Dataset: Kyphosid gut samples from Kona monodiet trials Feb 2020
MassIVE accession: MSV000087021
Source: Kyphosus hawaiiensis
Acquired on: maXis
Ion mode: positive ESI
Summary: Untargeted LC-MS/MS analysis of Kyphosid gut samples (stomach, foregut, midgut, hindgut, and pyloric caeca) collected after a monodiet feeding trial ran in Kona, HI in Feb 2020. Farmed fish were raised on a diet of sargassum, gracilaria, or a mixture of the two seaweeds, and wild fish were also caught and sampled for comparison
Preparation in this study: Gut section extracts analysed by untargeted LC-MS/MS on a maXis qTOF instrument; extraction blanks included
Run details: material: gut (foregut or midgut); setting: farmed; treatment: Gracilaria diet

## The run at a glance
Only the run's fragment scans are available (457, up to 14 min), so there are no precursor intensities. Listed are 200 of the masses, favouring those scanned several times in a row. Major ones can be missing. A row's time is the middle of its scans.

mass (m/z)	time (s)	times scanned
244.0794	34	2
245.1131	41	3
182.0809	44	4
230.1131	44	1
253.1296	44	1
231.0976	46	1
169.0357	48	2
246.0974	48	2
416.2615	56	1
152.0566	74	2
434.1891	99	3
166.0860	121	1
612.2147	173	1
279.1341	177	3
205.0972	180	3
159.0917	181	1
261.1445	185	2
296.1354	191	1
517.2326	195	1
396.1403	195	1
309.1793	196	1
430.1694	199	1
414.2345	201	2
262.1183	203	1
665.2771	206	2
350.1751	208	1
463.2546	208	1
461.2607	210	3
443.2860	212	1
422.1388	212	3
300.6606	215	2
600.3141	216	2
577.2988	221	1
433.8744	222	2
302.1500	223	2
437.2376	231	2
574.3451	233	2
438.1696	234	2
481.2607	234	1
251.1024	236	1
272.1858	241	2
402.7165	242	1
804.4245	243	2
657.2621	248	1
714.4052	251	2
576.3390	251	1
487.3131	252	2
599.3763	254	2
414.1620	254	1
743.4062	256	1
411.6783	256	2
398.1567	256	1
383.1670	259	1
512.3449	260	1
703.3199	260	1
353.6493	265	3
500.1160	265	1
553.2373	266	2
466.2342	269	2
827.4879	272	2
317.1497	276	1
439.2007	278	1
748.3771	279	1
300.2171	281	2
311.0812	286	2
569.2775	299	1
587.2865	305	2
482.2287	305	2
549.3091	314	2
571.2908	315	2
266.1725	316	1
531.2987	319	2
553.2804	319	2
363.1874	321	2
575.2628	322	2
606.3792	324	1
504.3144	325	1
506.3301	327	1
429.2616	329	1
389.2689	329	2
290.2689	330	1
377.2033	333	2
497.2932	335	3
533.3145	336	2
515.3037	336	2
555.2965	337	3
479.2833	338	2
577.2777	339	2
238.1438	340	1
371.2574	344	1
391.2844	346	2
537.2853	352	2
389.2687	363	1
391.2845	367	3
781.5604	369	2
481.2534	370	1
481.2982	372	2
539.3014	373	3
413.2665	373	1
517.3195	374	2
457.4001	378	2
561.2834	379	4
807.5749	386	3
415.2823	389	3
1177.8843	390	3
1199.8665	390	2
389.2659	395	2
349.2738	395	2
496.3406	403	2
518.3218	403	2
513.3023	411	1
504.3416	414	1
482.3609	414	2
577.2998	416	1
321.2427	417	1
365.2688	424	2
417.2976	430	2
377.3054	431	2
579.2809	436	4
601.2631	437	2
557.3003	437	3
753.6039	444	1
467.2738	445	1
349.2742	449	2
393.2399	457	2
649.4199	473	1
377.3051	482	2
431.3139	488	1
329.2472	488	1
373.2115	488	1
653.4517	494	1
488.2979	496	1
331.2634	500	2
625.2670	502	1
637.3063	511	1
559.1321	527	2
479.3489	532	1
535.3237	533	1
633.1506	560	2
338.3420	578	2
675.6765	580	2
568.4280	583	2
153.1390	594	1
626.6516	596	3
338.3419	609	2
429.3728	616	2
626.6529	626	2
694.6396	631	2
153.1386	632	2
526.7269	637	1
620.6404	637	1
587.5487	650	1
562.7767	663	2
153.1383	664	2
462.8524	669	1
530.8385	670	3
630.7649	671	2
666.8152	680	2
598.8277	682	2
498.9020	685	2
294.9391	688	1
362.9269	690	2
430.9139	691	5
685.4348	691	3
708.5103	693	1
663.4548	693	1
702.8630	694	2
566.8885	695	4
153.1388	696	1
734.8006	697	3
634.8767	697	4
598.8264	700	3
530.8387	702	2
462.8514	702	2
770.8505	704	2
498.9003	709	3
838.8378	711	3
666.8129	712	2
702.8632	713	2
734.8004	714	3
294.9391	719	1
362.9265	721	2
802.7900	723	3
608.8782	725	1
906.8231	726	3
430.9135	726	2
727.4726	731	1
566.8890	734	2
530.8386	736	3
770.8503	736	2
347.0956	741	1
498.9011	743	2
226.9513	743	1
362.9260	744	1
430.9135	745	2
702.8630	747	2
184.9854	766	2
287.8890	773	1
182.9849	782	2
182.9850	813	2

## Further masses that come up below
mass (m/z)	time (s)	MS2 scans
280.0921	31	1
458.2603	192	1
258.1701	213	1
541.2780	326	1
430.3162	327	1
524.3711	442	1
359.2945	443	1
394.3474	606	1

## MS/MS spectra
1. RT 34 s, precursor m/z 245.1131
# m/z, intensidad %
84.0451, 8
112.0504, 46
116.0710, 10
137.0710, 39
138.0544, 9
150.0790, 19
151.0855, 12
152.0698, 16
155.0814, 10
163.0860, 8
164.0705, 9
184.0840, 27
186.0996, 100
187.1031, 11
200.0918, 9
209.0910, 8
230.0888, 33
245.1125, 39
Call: Likely Palythine, COC1=C(NCC(=O)O)CC(O)(CO)CC1=N (C10H16N2O5, [M+H]+). Class: Carboxylic acids and derivatives.
Fragment ions: 84.0451 C4H6NO+; 116.0710 C5H10NO2+; 137.0710 C7H9N2O+; 138.0544 C7H8NO2+; 150.0790 C8H10N2O+•; 152.0698 C8H10NO2+; 155.0814 C7H11N2O2+; 163.0860 C9H11N2O+; 164.0705 C9H10NO2+; 184.0840 C8H12N2O3+•; 200.0918 C9H14NO4+; 230.0888 C9H14N2O5+•; 245.1125 precursor
Candidates for C10H16N2O5 [M+H]+, with the chance of each: Palythine, COC1=C(NCC(=O)O)CC(O)(CO)CC1=N (0.79); something else (0.21)

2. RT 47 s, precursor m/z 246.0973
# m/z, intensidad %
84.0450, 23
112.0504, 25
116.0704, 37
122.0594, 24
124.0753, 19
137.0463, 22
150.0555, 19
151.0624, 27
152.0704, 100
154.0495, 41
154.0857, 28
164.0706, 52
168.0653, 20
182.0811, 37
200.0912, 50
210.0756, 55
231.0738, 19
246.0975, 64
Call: [M+H]+ of C10H15NO6; best candidate, uncertain: Mycosporine glycine, COC1=C(NCC(=O)O)CC(O)(CO)CC1=O. Class: Carboxylic acids and derivatives.
Fragment ions: 84.0450 C4H6NO+; 116.0704 C5H10NO2+; 122.0594 C7H8NO+; 124.0753 C7H10NO+; 137.0463 C7H7NO2+•; 150.0555 C8H8NO2+; 151.0624 C8H9NO2+•; 152.0704 C8H10NO2+; 154.0495 C7H8NO3+; 154.0857 C8H12NO2+; 164.0706 C9H10NO2+; 168.0653 C8H10NO3+; 182.0811 C9H12NO3+; 200.0912 C9H14NO4+; 210.0756 C10H12NO4+; 231.0738 C9H13NO6+•; 246.0975 precursor
Candidates for C10H15NO6 [M+H]+, with the chance of each: Mycosporine glycine, COC1=C(NCC(=O)O)CC(O)(CO)CC1=O (0.56); something else (0.44)

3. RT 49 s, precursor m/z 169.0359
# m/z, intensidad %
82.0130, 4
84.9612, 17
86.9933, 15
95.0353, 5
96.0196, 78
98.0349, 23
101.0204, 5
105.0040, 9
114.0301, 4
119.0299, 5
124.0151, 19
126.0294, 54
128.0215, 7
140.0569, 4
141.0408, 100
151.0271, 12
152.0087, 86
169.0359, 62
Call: Level 3: C5H4N4O3 | [M+H]+ | Uric acid or isomer | O=c1[nH]c(=O)c2[nH]c(=O)[nH]c2[nH]1.
Fragment ions: 96.0196 C3H2N3O+; 98.0349 C3H4N3O+; 124.0151 C4H2N3O2+; 126.0294 C4H4N3O2+; 141.0408 C4H5N4O2+; 169.0359 precursor

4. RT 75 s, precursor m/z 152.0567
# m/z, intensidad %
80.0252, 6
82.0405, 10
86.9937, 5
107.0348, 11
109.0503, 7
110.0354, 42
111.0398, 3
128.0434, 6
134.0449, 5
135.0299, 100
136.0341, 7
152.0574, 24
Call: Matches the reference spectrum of guanine. Formula C5H5N5O, ion [M+H]+, structure c12[nH]cnc1[nH]c(N)nc2=O. The spectrum does not separate it from Isoguanine (Nc1nc(=O)[nH]c2nc[nH]c12). Class: Organoheterocyclic compounds > Imidazopyrimidines.
Fragment ions: 109.0503 C4H5N4+; 110.0354 C4H4N3O+; 135.0299 C5H3N4O+; 152.0574 precursor

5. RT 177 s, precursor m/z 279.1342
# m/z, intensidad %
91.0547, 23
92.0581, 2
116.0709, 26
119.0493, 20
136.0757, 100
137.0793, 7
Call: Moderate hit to tyrosyl-proline, NC(Cc1ccc(O)cc1)C(=O)N1CCCC1C(=O)O; C14H18N2O4 as [M+H]+. The formula is firmer than the structure.
Fragment ions: 91.0547 C7H7+; 116.0709 C5H10NO2+; 119.0493 C8H7O+; 136.0757 C8H10NO+

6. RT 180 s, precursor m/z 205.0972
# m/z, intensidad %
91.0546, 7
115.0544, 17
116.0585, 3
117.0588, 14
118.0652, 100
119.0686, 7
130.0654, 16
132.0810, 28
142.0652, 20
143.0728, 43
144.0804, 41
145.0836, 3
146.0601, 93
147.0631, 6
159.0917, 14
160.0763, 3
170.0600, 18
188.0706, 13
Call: [M+H]+, C11H12N2O2, NC(Cc1c[nH]c2ccccc12)C(=O)O, Tryptophan [level 2] No standard was run, so an isomer is possible. Class: Organoheterocyclic compounds > Indoles and derivatives.
Fragment ions: 91.0546 C7H7+; 115.0544 C9H7+; 118.0652 C8H8N+ (piece *c1c[nH]c2ccccc12); 130.0654 C9H8N+ indolylmethyl (quinolinium); 132.0810 C9H10N+ (piece *Cc1c[nH]c2ccccc12); 142.0652 C10H8N+; 143.0728 C10H9N+•; 144.0804 C10H10N+; 146.0601 C9H8NO+; 159.0917 C10H11N2+ tryptophan immonium; 170.0600 C11H8NO+; 188.0706 C11H10NO2+

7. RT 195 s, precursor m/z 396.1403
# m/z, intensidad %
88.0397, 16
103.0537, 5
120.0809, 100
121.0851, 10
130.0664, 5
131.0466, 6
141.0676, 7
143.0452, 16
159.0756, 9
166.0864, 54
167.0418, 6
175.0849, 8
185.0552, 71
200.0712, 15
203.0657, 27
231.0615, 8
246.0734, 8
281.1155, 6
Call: Tentatively Asp-Asp-Phe, NC(CC(=O)O)C(=O)NC(CC(=O)O)C(=O)NC(Cc1ccccc1)C(=O)O or a related isomer (C17H21N3O8, [M+H]+). Class: Polypeptides.
Fragment ions: 88.0397 C3H6NO2+; 103.0537 C8H7+; 120.0809 C8H10N+; 143.0452 C5H7N2O3+; 159.0756 C6H11N2O3+; 166.0864 C9H12NO2+; 185.0552 C7H9N2O4+; 200.0712 C12H10NO2+; 203.0657 C7H11N2O5+; 231.0615 C8H11N2O6+

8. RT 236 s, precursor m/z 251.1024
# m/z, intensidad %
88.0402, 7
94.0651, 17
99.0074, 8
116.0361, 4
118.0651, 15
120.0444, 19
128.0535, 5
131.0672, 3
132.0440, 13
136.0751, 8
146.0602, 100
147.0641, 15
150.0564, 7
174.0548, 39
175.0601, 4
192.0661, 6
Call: C12H14N2O4, [M+H]+: CC(=O)NC(CC(=O)c1ccccc1N)C(=O)O or an isomer (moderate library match).
Fragment ions: 88.0402 C3H6NO2+; 94.0651 C6H8N+; 99.0074 C4H3O3+; 120.0444 C7H6NO+; 132.0440 C8H6NO+; 136.0751 C8H10NO+; 146.0602 C9H8NO+; 174.0548 C10H8NO2+; 192.0661 C10H10NO3+

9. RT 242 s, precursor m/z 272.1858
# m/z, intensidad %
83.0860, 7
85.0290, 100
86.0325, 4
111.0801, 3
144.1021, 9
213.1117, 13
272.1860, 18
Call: Lipid: CAR 7:1 (C14H25NO4, [M+H]+). Double-bond position and branching are not determined.
Fragment ions: 83.0860 C6H11+; 85.0290 C4H5O2+; 144.1021 C7H14NO2+; 213.1117 C11H17O4+; 272.1860 precursor

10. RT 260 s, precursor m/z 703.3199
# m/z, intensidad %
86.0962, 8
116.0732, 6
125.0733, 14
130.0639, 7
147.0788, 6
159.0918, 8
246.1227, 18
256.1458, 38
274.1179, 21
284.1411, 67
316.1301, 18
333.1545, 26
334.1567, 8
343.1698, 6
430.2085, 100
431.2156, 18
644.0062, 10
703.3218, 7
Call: [M+H]+ of C35H42N8O8; probably NC(=O)CCC(NC(=O)C(Cc1c[nH]c2ccccc12)NC(=O)C1CCCN1C(=O)C(Cc1c[nH]c2ccccc12)NC(=O)C(N)CO)C(=O)O or a near isomer. Class: Polypeptides.
Fragment ions: 86.0962 C5H12N+; 159.0918 C10H11N2+; 246.1227 C11H14N6O+•; 256.1458 C17H20O2+•; 274.1179 C14H16N3O3+; 284.1411 C18H20O3+•; 333.1545 C15H25O8+; 343.1698 C24H23O2+; 430.2085 C21H28N5O5+; 431.2156 C19H27N8O4+; 703.3218 precursor

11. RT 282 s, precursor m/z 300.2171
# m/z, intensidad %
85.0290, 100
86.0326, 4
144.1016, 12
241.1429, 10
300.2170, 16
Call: Level 3: CAR 9:1 | C16H29NO4 | [M+H]+.
Fragment ions: 85.0290 C4H5O2+; 144.1016 C7H14NO2+; 241.1429 C13H21O4+; 300.2170 precursor

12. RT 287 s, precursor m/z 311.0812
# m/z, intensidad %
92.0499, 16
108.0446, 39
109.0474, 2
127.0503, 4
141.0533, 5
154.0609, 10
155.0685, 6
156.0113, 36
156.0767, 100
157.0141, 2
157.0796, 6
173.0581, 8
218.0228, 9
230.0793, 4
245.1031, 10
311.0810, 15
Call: Likely Sulfadimethoxine, COc1cc(NS(=O)(=O)c2ccc(N)cc2)nc(OC)n1 (C12H14N4O4S, [M+H]+).
Fragment ions: 92.0499 C6H6N+ (piece *c1ccc(N)cc1); 108.0446 C6H6NO+; 154.0609 C6H8N3O2+ (piece *Nc1cc(OC)nc(OC)n1); 156.0113 C6H6NO2S+ (piece *S(=O)(=O)c1ccc(N)cc1); 156.0767 C6H10N3O2+ (piece *Nc1cc(OC)nc(OC)n1); 218.0228 C6H8N3O4S+ (piece *S(=O)(=O)Nc1cc(OC)nc(OC)n1); 245.1031 C12H13N4O2+; 311.0810 precursor
Candidates for C12H14N4O4S [M+H]+, with the chance of each: Sulfadimethoxine, COc1cc(NS(=O)(=O)c2ccc(N)cc2)nc(OC)n1 (0.79); sulphamoprine, COc1cc(OC)nc(NS(=O)(=O)c2ccc(N)cc2)n1 (0.09); Sulfadoxine, COc1ncnc(NS(=O)(=O)c2ccc(N)cc2)c1OC (0.05); something else (0.07)

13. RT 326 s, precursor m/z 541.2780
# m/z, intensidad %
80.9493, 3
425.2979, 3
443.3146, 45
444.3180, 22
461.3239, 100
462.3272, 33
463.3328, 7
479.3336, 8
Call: [M+Na]+ of C26H46O8S; probably CC(CCC(CCO)OS(=O)(=O)O)C1CCC2C3C(O)CC4CC(O)CCC4(C)C3CC(O)C12C or a near isomer. Class: Steroids and steroid derivatives.
Fragment ions: 443.3146 C26H44NaO4+; 461.3239 C26H46NaO5+

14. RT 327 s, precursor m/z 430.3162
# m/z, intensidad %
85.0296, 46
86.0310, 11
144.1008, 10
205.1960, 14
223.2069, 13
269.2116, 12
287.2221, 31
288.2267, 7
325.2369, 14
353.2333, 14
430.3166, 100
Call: CAR 16:1;O2, C23H43NO6, [M+H]+; acylcarnitine by its class-specific fragments. The places of the oxygens and of any double bond are not determined.
Fragment ions: 205.1960 C15H25+; 269.2116 C16H29O3+; 287.2221 C16H31O4+; 325.2369 C19H33O4+; 353.2333 C20H33O5+; 430.3166 precursor

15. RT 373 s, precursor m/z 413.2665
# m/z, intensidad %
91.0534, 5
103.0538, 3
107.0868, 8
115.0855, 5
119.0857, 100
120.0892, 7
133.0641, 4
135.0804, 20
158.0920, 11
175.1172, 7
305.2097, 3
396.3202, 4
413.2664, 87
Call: Tentatively 7alpha-hydroxy-3-oxo-5beta-cholan-24-oate, CC(CCC(=O)O)C1CCC2C3C(O)CC4CC(=O)CCC4(C)C3CCC12C or a related isomer (C24H38O4, [M+Na]+).
Fragment ions: 91.0534 C7H7+; 119.0857 C9H11+; 133.0641 C9H9O+; 135.0804 C9H11O+; 413.2664 precursor
Candidates for C24H38O4 [M+Na]+, with the chance of each: 7alpha-hydroxy-3-oxo-5beta-cholan-24-oate, CC(CCC(=O)O)C1CCC2C3C(O)CC4CC(=O)CCC4(C)C3CCC12C (0.26); CC(CCC(=O)O)C1CCC2C3CC(=O)C4CC(O)CCC4(C)C3CCC12C (0.17); Apocholic acid, CC(CCC(=O)O)C1CCC2=C3CCC4CC(O)CCC4(C)C3CC(O)C21C (0.13); 3beta-Hydroxy-11-oxo-5beta-cholan-24-oic Acid, CC(CCC(=O)O)C1CCC2C3CCC4CC(O)CCC4(C)C3C(=O)CC12C (0.07); something else (0.37)

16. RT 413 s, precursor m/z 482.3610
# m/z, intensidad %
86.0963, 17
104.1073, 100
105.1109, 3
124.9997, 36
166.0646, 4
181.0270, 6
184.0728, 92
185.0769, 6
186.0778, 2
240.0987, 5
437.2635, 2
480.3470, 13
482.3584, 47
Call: Lipid LPC O-16:0 (C24H52NO6P, [M+H]+), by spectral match. The spectrum gives chain length, not branching or attachment site. Compound class: ether lysophosphatidylcholine.
Fragment ions: 86.0963 C5H12N+; 104.1073 C5H14NO+; 124.9997 C2H6O4P+; 184.0728 C5H15NO4P+; 482.3584 precursor

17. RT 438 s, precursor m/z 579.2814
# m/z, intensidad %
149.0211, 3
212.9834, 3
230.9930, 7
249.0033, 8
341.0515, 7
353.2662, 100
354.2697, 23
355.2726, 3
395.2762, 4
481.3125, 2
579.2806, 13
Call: Probably SQMG 16:0, C25H48O11S, as [M+Na]+.
Fragment ions: 341.0515 C9H18NaO10S+; 353.2662 C19H38NaO4+; 579.2806 precursor

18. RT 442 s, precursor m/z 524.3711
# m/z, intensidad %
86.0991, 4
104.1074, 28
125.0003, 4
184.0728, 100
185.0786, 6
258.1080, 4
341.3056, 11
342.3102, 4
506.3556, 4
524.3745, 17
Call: Level 3: LPC 18:0 | C26H54NO7P | [M+H]+. The spectrum gives chain length, not branching or attachment site.
Fragment ions: 104.1074 C5H14NO+; 184.0728 C5H15NO4P+; 341.3056 C21H41O3+; 524.3745 precursor

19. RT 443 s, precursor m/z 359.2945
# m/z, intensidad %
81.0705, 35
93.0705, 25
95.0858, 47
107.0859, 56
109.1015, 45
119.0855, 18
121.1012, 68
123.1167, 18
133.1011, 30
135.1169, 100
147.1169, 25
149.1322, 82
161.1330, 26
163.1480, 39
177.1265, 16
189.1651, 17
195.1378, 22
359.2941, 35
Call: [M+H-H2O]+ of C24H40O3; best candidate, uncertain: Lithocholic acid, CC(CCC(=O)O)C1CCC2C3CCC4CC(O)CCC4(C)C3CCC12C.
Fragment ions: 81.0705 C6H9+; 93.0705 C7H9+; 95.0858 C7H11+; 107.0859 C8H11+; 109.1015 C8H13+; 119.0855 C9H11+; 121.1012 C9H13+; 123.1167 C9H15+; 133.1011 C10H13+; 135.1169 C10H15+; 147.1169 C11H15+; 149.1322 C11H17+; 161.1330 C12H17+; 163.1480 C12H19+; 177.1265 C12H17O+; 195.1378 C12H19O2+; 359.2941 precursor
Candidates for C24H40O3 [M+H-H2O]+, with the chance of each: Lithocholic acid, CC(CCC(=O)O)C1CCC2C3CCC4CC(O)CCC4(C)C3CCC12C (0.60); CC(CCC(=O)O)C1CCC2C3CCC4CCCC(O)C4(C)C3CCC12C (0.04); 7alpha-Hydroxy-5beta-cholan-24-oic Acid, CC(CCC(=O)O)C1CCC2C3C(O)CC4CCCCC4(C)C3CCC12C (0.03); something else (0.33)

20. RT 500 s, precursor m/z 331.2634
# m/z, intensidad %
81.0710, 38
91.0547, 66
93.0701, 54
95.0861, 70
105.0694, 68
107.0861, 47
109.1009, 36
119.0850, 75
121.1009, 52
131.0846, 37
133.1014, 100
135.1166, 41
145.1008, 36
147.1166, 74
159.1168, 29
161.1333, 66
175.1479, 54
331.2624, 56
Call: Tentatively the lipid FA 22:4;O (C22H36O3, [M+H-H2O]+).
Fragment ions: 91.0547 C7H7+; 93.0701 C7H9+; 95.0861 C7H11+; 105.0694 C8H9+; 107.0861 C8H11+; 109.1009 C8H13+; 119.0850 C9H11+; 121.1009 C9H13+; 131.0846 C10H11+; 133.1014 C10H13+; 135.1166 C10H15+; 145.1008 C11H13+; 147.1166 C11H15+; 159.1168 C12H15+; 161.1333 C12H17+; 175.1479 C13H19+; 331.2624 precursor

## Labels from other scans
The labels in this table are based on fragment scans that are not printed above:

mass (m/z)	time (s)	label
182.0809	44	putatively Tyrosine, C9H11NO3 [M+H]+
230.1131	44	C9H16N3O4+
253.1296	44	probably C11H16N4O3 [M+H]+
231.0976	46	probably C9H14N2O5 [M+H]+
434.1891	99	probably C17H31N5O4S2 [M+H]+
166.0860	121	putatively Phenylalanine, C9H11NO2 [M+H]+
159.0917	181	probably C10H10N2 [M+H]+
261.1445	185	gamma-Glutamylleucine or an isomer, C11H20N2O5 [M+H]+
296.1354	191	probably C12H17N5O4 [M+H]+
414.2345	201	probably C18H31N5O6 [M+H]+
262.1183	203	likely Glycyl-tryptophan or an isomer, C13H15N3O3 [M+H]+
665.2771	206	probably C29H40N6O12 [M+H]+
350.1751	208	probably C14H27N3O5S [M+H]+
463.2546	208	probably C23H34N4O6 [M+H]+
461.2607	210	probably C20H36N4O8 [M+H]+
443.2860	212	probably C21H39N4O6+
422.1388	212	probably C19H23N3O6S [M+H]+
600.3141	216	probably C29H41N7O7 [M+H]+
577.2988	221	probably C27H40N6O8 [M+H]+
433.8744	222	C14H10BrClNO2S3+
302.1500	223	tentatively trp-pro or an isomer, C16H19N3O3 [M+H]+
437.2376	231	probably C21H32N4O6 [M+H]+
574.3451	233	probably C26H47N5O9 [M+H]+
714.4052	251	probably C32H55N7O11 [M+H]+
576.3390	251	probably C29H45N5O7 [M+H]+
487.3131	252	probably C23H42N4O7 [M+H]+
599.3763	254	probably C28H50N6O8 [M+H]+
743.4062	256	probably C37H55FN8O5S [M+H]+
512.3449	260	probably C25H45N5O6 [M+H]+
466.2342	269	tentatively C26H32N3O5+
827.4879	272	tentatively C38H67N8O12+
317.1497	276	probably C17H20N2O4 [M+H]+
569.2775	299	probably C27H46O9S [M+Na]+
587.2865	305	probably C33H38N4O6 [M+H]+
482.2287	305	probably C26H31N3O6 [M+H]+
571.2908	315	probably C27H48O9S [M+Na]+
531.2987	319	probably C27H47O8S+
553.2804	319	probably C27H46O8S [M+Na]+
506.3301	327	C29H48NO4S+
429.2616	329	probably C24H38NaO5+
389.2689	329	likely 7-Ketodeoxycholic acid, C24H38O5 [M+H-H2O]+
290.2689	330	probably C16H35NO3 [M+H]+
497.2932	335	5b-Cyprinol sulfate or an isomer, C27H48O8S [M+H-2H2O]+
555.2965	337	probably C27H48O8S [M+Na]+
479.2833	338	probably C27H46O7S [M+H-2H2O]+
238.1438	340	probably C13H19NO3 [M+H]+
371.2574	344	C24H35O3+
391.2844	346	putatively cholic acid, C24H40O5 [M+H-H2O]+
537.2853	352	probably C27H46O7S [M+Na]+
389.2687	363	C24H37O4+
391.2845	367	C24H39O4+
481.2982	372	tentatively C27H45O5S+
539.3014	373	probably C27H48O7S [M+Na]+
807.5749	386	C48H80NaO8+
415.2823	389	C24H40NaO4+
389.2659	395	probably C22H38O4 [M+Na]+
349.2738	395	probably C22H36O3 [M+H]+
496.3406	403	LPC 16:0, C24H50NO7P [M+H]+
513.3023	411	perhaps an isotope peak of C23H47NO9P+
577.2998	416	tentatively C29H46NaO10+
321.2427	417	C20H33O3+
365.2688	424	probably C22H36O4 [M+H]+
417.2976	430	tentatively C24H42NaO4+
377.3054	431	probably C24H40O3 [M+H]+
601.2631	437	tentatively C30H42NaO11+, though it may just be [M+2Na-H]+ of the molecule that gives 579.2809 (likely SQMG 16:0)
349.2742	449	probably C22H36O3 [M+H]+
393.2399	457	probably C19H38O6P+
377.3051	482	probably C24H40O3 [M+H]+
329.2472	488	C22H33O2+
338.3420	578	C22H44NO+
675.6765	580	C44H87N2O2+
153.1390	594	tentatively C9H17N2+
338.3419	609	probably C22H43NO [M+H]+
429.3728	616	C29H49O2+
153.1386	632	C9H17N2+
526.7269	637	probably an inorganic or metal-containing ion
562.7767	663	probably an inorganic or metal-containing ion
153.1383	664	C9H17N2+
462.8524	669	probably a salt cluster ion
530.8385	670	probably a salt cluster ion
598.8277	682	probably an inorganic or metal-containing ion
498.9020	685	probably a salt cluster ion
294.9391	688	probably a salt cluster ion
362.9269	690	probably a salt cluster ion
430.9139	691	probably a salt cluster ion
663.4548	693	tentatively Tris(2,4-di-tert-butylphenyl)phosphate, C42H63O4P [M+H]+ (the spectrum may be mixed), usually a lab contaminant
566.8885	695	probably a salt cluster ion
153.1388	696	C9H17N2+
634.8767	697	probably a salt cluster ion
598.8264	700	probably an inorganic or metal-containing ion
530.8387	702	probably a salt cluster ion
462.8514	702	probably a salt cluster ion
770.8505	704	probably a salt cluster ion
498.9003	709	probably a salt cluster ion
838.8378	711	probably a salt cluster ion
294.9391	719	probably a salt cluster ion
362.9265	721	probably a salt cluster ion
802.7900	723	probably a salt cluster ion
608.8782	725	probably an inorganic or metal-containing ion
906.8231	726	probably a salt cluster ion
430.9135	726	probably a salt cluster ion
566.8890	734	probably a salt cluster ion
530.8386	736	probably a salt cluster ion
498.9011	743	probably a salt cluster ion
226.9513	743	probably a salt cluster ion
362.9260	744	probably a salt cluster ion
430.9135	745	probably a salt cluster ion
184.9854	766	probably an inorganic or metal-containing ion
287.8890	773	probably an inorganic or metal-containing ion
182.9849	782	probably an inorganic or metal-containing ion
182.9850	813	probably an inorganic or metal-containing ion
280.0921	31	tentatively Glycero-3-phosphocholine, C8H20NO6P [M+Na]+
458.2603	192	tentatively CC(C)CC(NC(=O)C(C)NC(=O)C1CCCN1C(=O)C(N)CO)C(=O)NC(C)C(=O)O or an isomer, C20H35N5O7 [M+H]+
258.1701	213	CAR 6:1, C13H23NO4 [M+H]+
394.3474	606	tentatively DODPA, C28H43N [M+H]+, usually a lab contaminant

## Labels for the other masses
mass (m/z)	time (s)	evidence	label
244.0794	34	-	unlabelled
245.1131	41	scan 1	likely Palythine, C10H16N2O5 [M+H]+
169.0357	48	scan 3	tentatively Uric acid or an isomer, C5H4N4O3 [M+H]+
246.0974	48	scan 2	tentatively Mycosporine glycine, C10H15NO6 [M+H]+
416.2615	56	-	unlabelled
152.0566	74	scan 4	putatively guanine or an isomer, C5H5N5O [M+H]+
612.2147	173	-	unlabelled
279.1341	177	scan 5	tentatively tyrosyl-proline or an isomer, C14H18N2O4 [M+H]+
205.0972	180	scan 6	putatively Tryptophan, C11H12N2O2 [M+H]+
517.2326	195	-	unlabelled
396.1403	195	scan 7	tentatively Asp-Asp-Phe or an isomer, C17H21N3O8 [M+H]+
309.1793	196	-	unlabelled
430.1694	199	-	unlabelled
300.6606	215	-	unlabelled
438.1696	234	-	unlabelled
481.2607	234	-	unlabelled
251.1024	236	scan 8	tentatively CC(=O)NC(CC(=O)c1ccccc1N)C(=O)O or an isomer, C12H14N2O4 [M+H]+
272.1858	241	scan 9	CAR 7:1, C14H25NO4 [M+H]+
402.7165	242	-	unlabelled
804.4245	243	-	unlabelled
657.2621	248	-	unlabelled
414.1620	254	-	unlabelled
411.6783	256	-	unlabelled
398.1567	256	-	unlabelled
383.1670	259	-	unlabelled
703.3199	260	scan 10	likely NC(=O)CCC(NC(=O)C(Cc1c[nH]c2ccccc12)NC(=O)C1CCCN1C(=O)C(Cc1c[nH]c2ccccc12)NC(=O)C(N)CO)C(=O)O or an isomer, C35H42N8O8 [M+H]+
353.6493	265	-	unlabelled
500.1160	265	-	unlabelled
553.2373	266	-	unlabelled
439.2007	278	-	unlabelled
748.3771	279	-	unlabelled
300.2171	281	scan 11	CAR 9:1, C16H29NO4 [M+H]+
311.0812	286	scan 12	likely Sulfadimethoxine, C12H14N4O4S [M+H]+, often an added standard
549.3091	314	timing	probably [M+H]+ of the molecule that gives 571.2908 (C27H48O9S)
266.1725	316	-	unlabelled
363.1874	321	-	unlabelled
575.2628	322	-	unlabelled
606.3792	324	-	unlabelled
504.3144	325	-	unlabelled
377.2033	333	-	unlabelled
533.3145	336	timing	probably [M+H]+ of the molecule that gives 497.2932 (5b-Cyprinol sulfate or an isomer)
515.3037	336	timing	probably [M+H-H2O]+ of the molecule that gives 497.2932 (5b-Cyprinol sulfate or an isomer)
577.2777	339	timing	probably [M+2Na-H]+ of the molecule that gives 555.2965 (C27H48O8S)
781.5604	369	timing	probably [2M+H]+ of the molecule that gives 413.2665 (tentatively 7alpha-hydroxy-3-oxo-5beta-cholan-24-oate or an isomer)
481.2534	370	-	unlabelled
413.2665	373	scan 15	tentatively 7alpha-hydroxy-3-oxo-5beta-cholan-24-oate or an isomer, C24H38O4 [M+Na]+
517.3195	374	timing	probably [M+H]+ of the molecule that gives 539.3014 (C27H48O7S)
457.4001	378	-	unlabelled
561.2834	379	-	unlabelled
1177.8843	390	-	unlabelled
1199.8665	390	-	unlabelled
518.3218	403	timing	probably [M+Na]+ of the molecule that gives 496.3406 (LPC 16:0)
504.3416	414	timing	probably [M+Na]+ of the molecule that gives 482.3609 (putatively LPC O-16:0)
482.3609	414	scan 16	putatively LPC O-16:0, C24H52NO6P [M+H]+
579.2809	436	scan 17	likely SQMG 16:0, C25H48O11S [M+Na]+
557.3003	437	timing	probably [M+H]+ of the molecule that gives 579.2809 (likely SQMG 16:0)
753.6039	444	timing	probably [2M+H]+ of the molecule that gives 359.2945 (tentatively Lithocholic acid)
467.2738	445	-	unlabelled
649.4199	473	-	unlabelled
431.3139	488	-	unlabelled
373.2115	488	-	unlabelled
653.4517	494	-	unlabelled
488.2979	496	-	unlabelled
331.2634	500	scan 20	tentatively FA 22:4;O, C22H36O3 [M+H-H2O]+
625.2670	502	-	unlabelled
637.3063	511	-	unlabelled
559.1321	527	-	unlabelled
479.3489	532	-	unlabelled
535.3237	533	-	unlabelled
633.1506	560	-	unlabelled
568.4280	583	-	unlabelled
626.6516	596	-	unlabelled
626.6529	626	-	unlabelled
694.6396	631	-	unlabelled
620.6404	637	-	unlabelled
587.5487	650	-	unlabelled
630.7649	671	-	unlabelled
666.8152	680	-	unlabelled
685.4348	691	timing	probably [M+Na]+ of the molecule that gives 663.4548 (tentatively Tris(2,4-di-tert-butylphenyl)phosphate), usually a lab contaminant
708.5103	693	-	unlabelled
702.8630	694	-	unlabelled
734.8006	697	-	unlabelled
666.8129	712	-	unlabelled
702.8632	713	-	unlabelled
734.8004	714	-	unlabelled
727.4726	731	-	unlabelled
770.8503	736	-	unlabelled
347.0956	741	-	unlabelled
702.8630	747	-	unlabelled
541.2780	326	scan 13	likely CC(CCC(CCO)OS(=O)(=O)O)C1CCC2C3C(O)CC4CC(O)CCC4(C)C3CC(O)C12C or an isomer, C26H46O8S [M+Na]+
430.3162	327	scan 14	CAR 16:1;O2, C23H43NO6 [M+H]+
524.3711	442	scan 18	LPC 18:0, C26H54NO7P [M+H]+
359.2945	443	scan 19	tentatively Lithocholic acid, C24H40O3 [M+H-H2O]+

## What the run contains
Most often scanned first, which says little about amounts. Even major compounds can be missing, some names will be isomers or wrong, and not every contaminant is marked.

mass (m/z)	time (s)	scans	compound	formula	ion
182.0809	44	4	putatively Tyrosine	C9H11NO3	[M+H]+
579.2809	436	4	likely SQMG 16:0	C25H48O11S	[M+Na]+
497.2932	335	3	5b-Cyprinol sulfate or an isomer	C27H48O8S	[M+H-2H2O]+
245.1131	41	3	likely Palythine	C10H16N2O5	[M+H]+
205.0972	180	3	putatively Tryptophan	C11H12N2O2	[M+H]+
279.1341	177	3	tentatively tyrosyl-proline or an isomer	C14H18N2O4	[M+H]+
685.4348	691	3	tentatively Tris(2,4-di-tert-butylphenyl)phosphate (the spectrum may be mixed), usually a lab contaminant	C42H63O4P	probably [M+Na]+
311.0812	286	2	likely Sulfadimethoxine, often an added standard	C12H14N4O4S	[M+H]+
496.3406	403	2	LPC 16:0	C24H50NO7P	[M+H]+
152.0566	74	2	putatively guanine or an isomer	C5H5N5O	[M+H]+
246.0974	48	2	tentatively Mycosporine glycine	C10H15NO6	[M+H]+
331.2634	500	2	tentatively FA 22:4;O	C22H36O3	[M+H-H2O]+
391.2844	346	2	putatively cholic acid	C24H40O5	[M+H-H2O]+
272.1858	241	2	CAR 7:1	C14H25NO4	[M+H]+
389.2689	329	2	likely 7-Ketodeoxycholic acid	C24H38O5	[M+H-H2O]+
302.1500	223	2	tentatively trp-pro or an isomer	C16H19N3O3	[M+H]+
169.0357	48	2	tentatively Uric acid or an isomer	C5H4N4O3	[M+H]+
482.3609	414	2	putatively LPC O-16:0	C24H52NO6P	[M+H]+
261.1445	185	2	gamma-Glutamylleucine or an isomer	C11H20N2O5	[M+H]+
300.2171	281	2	CAR 9:1	C16H29NO4	[M+H]+
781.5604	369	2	tentatively 7alpha-hydroxy-3-oxo-5beta-cholan-24-oate or an isomer	C24H38O4	probably [2M+H]+
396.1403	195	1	tentatively Asp-Asp-Phe or an isomer	C17H21N3O8	[M+H]+
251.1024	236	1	tentatively CC(=O)NC(CC(=O)c1ccccc1N)C(=O)O or an isomer	C12H14N2O4	[M+H]+
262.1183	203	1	likely Glycyl-tryptophan or an isomer	C13H15N3O3	[M+H]+
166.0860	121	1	putatively Phenylalanine	C9H11NO2	[M+H]+
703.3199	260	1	likely NC(=O)CCC(NC(=O)C(Cc1c[nH]c2ccccc12)NC(=O)C1CCCN1C(=O)C(Cc1c[nH]c2ccccc12)NC(=O)C(N)CO)C(=O)O or an isomer	C35H42N8O8	[M+H]+
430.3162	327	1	CAR 16:1;O2	C23H43NO6	[M+H]+
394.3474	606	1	tentatively DODPA, usually a lab contaminant	C28H43N	[M+H]+
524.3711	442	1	LPC 18:0	C26H54NO7P	[M+H]+
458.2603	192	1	tentatively CC(C)CC(NC(=O)C(C)NC(=O)C1CCCN1C(=O)C(N)CO)C(=O)NC(C)C(=O)O or an isomer	C20H35N5O7	[M+H]+
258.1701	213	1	CAR 6:1	C13H23NO4	[M+H]+
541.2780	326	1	likely CC(CCC(CCO)OS(=O)(=O)O)C1CCC2C3C(O)CC4CC(O)CCC4(C)C3CC(O)C12C or an isomer	C26H46O8S	[M+Na]+
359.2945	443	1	tentatively Lithocholic acid	C24H40O3	[M+H-H2O]+
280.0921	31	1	tentatively Glycero-3-phosphocholine	C8H20NO6P	[M+Na]+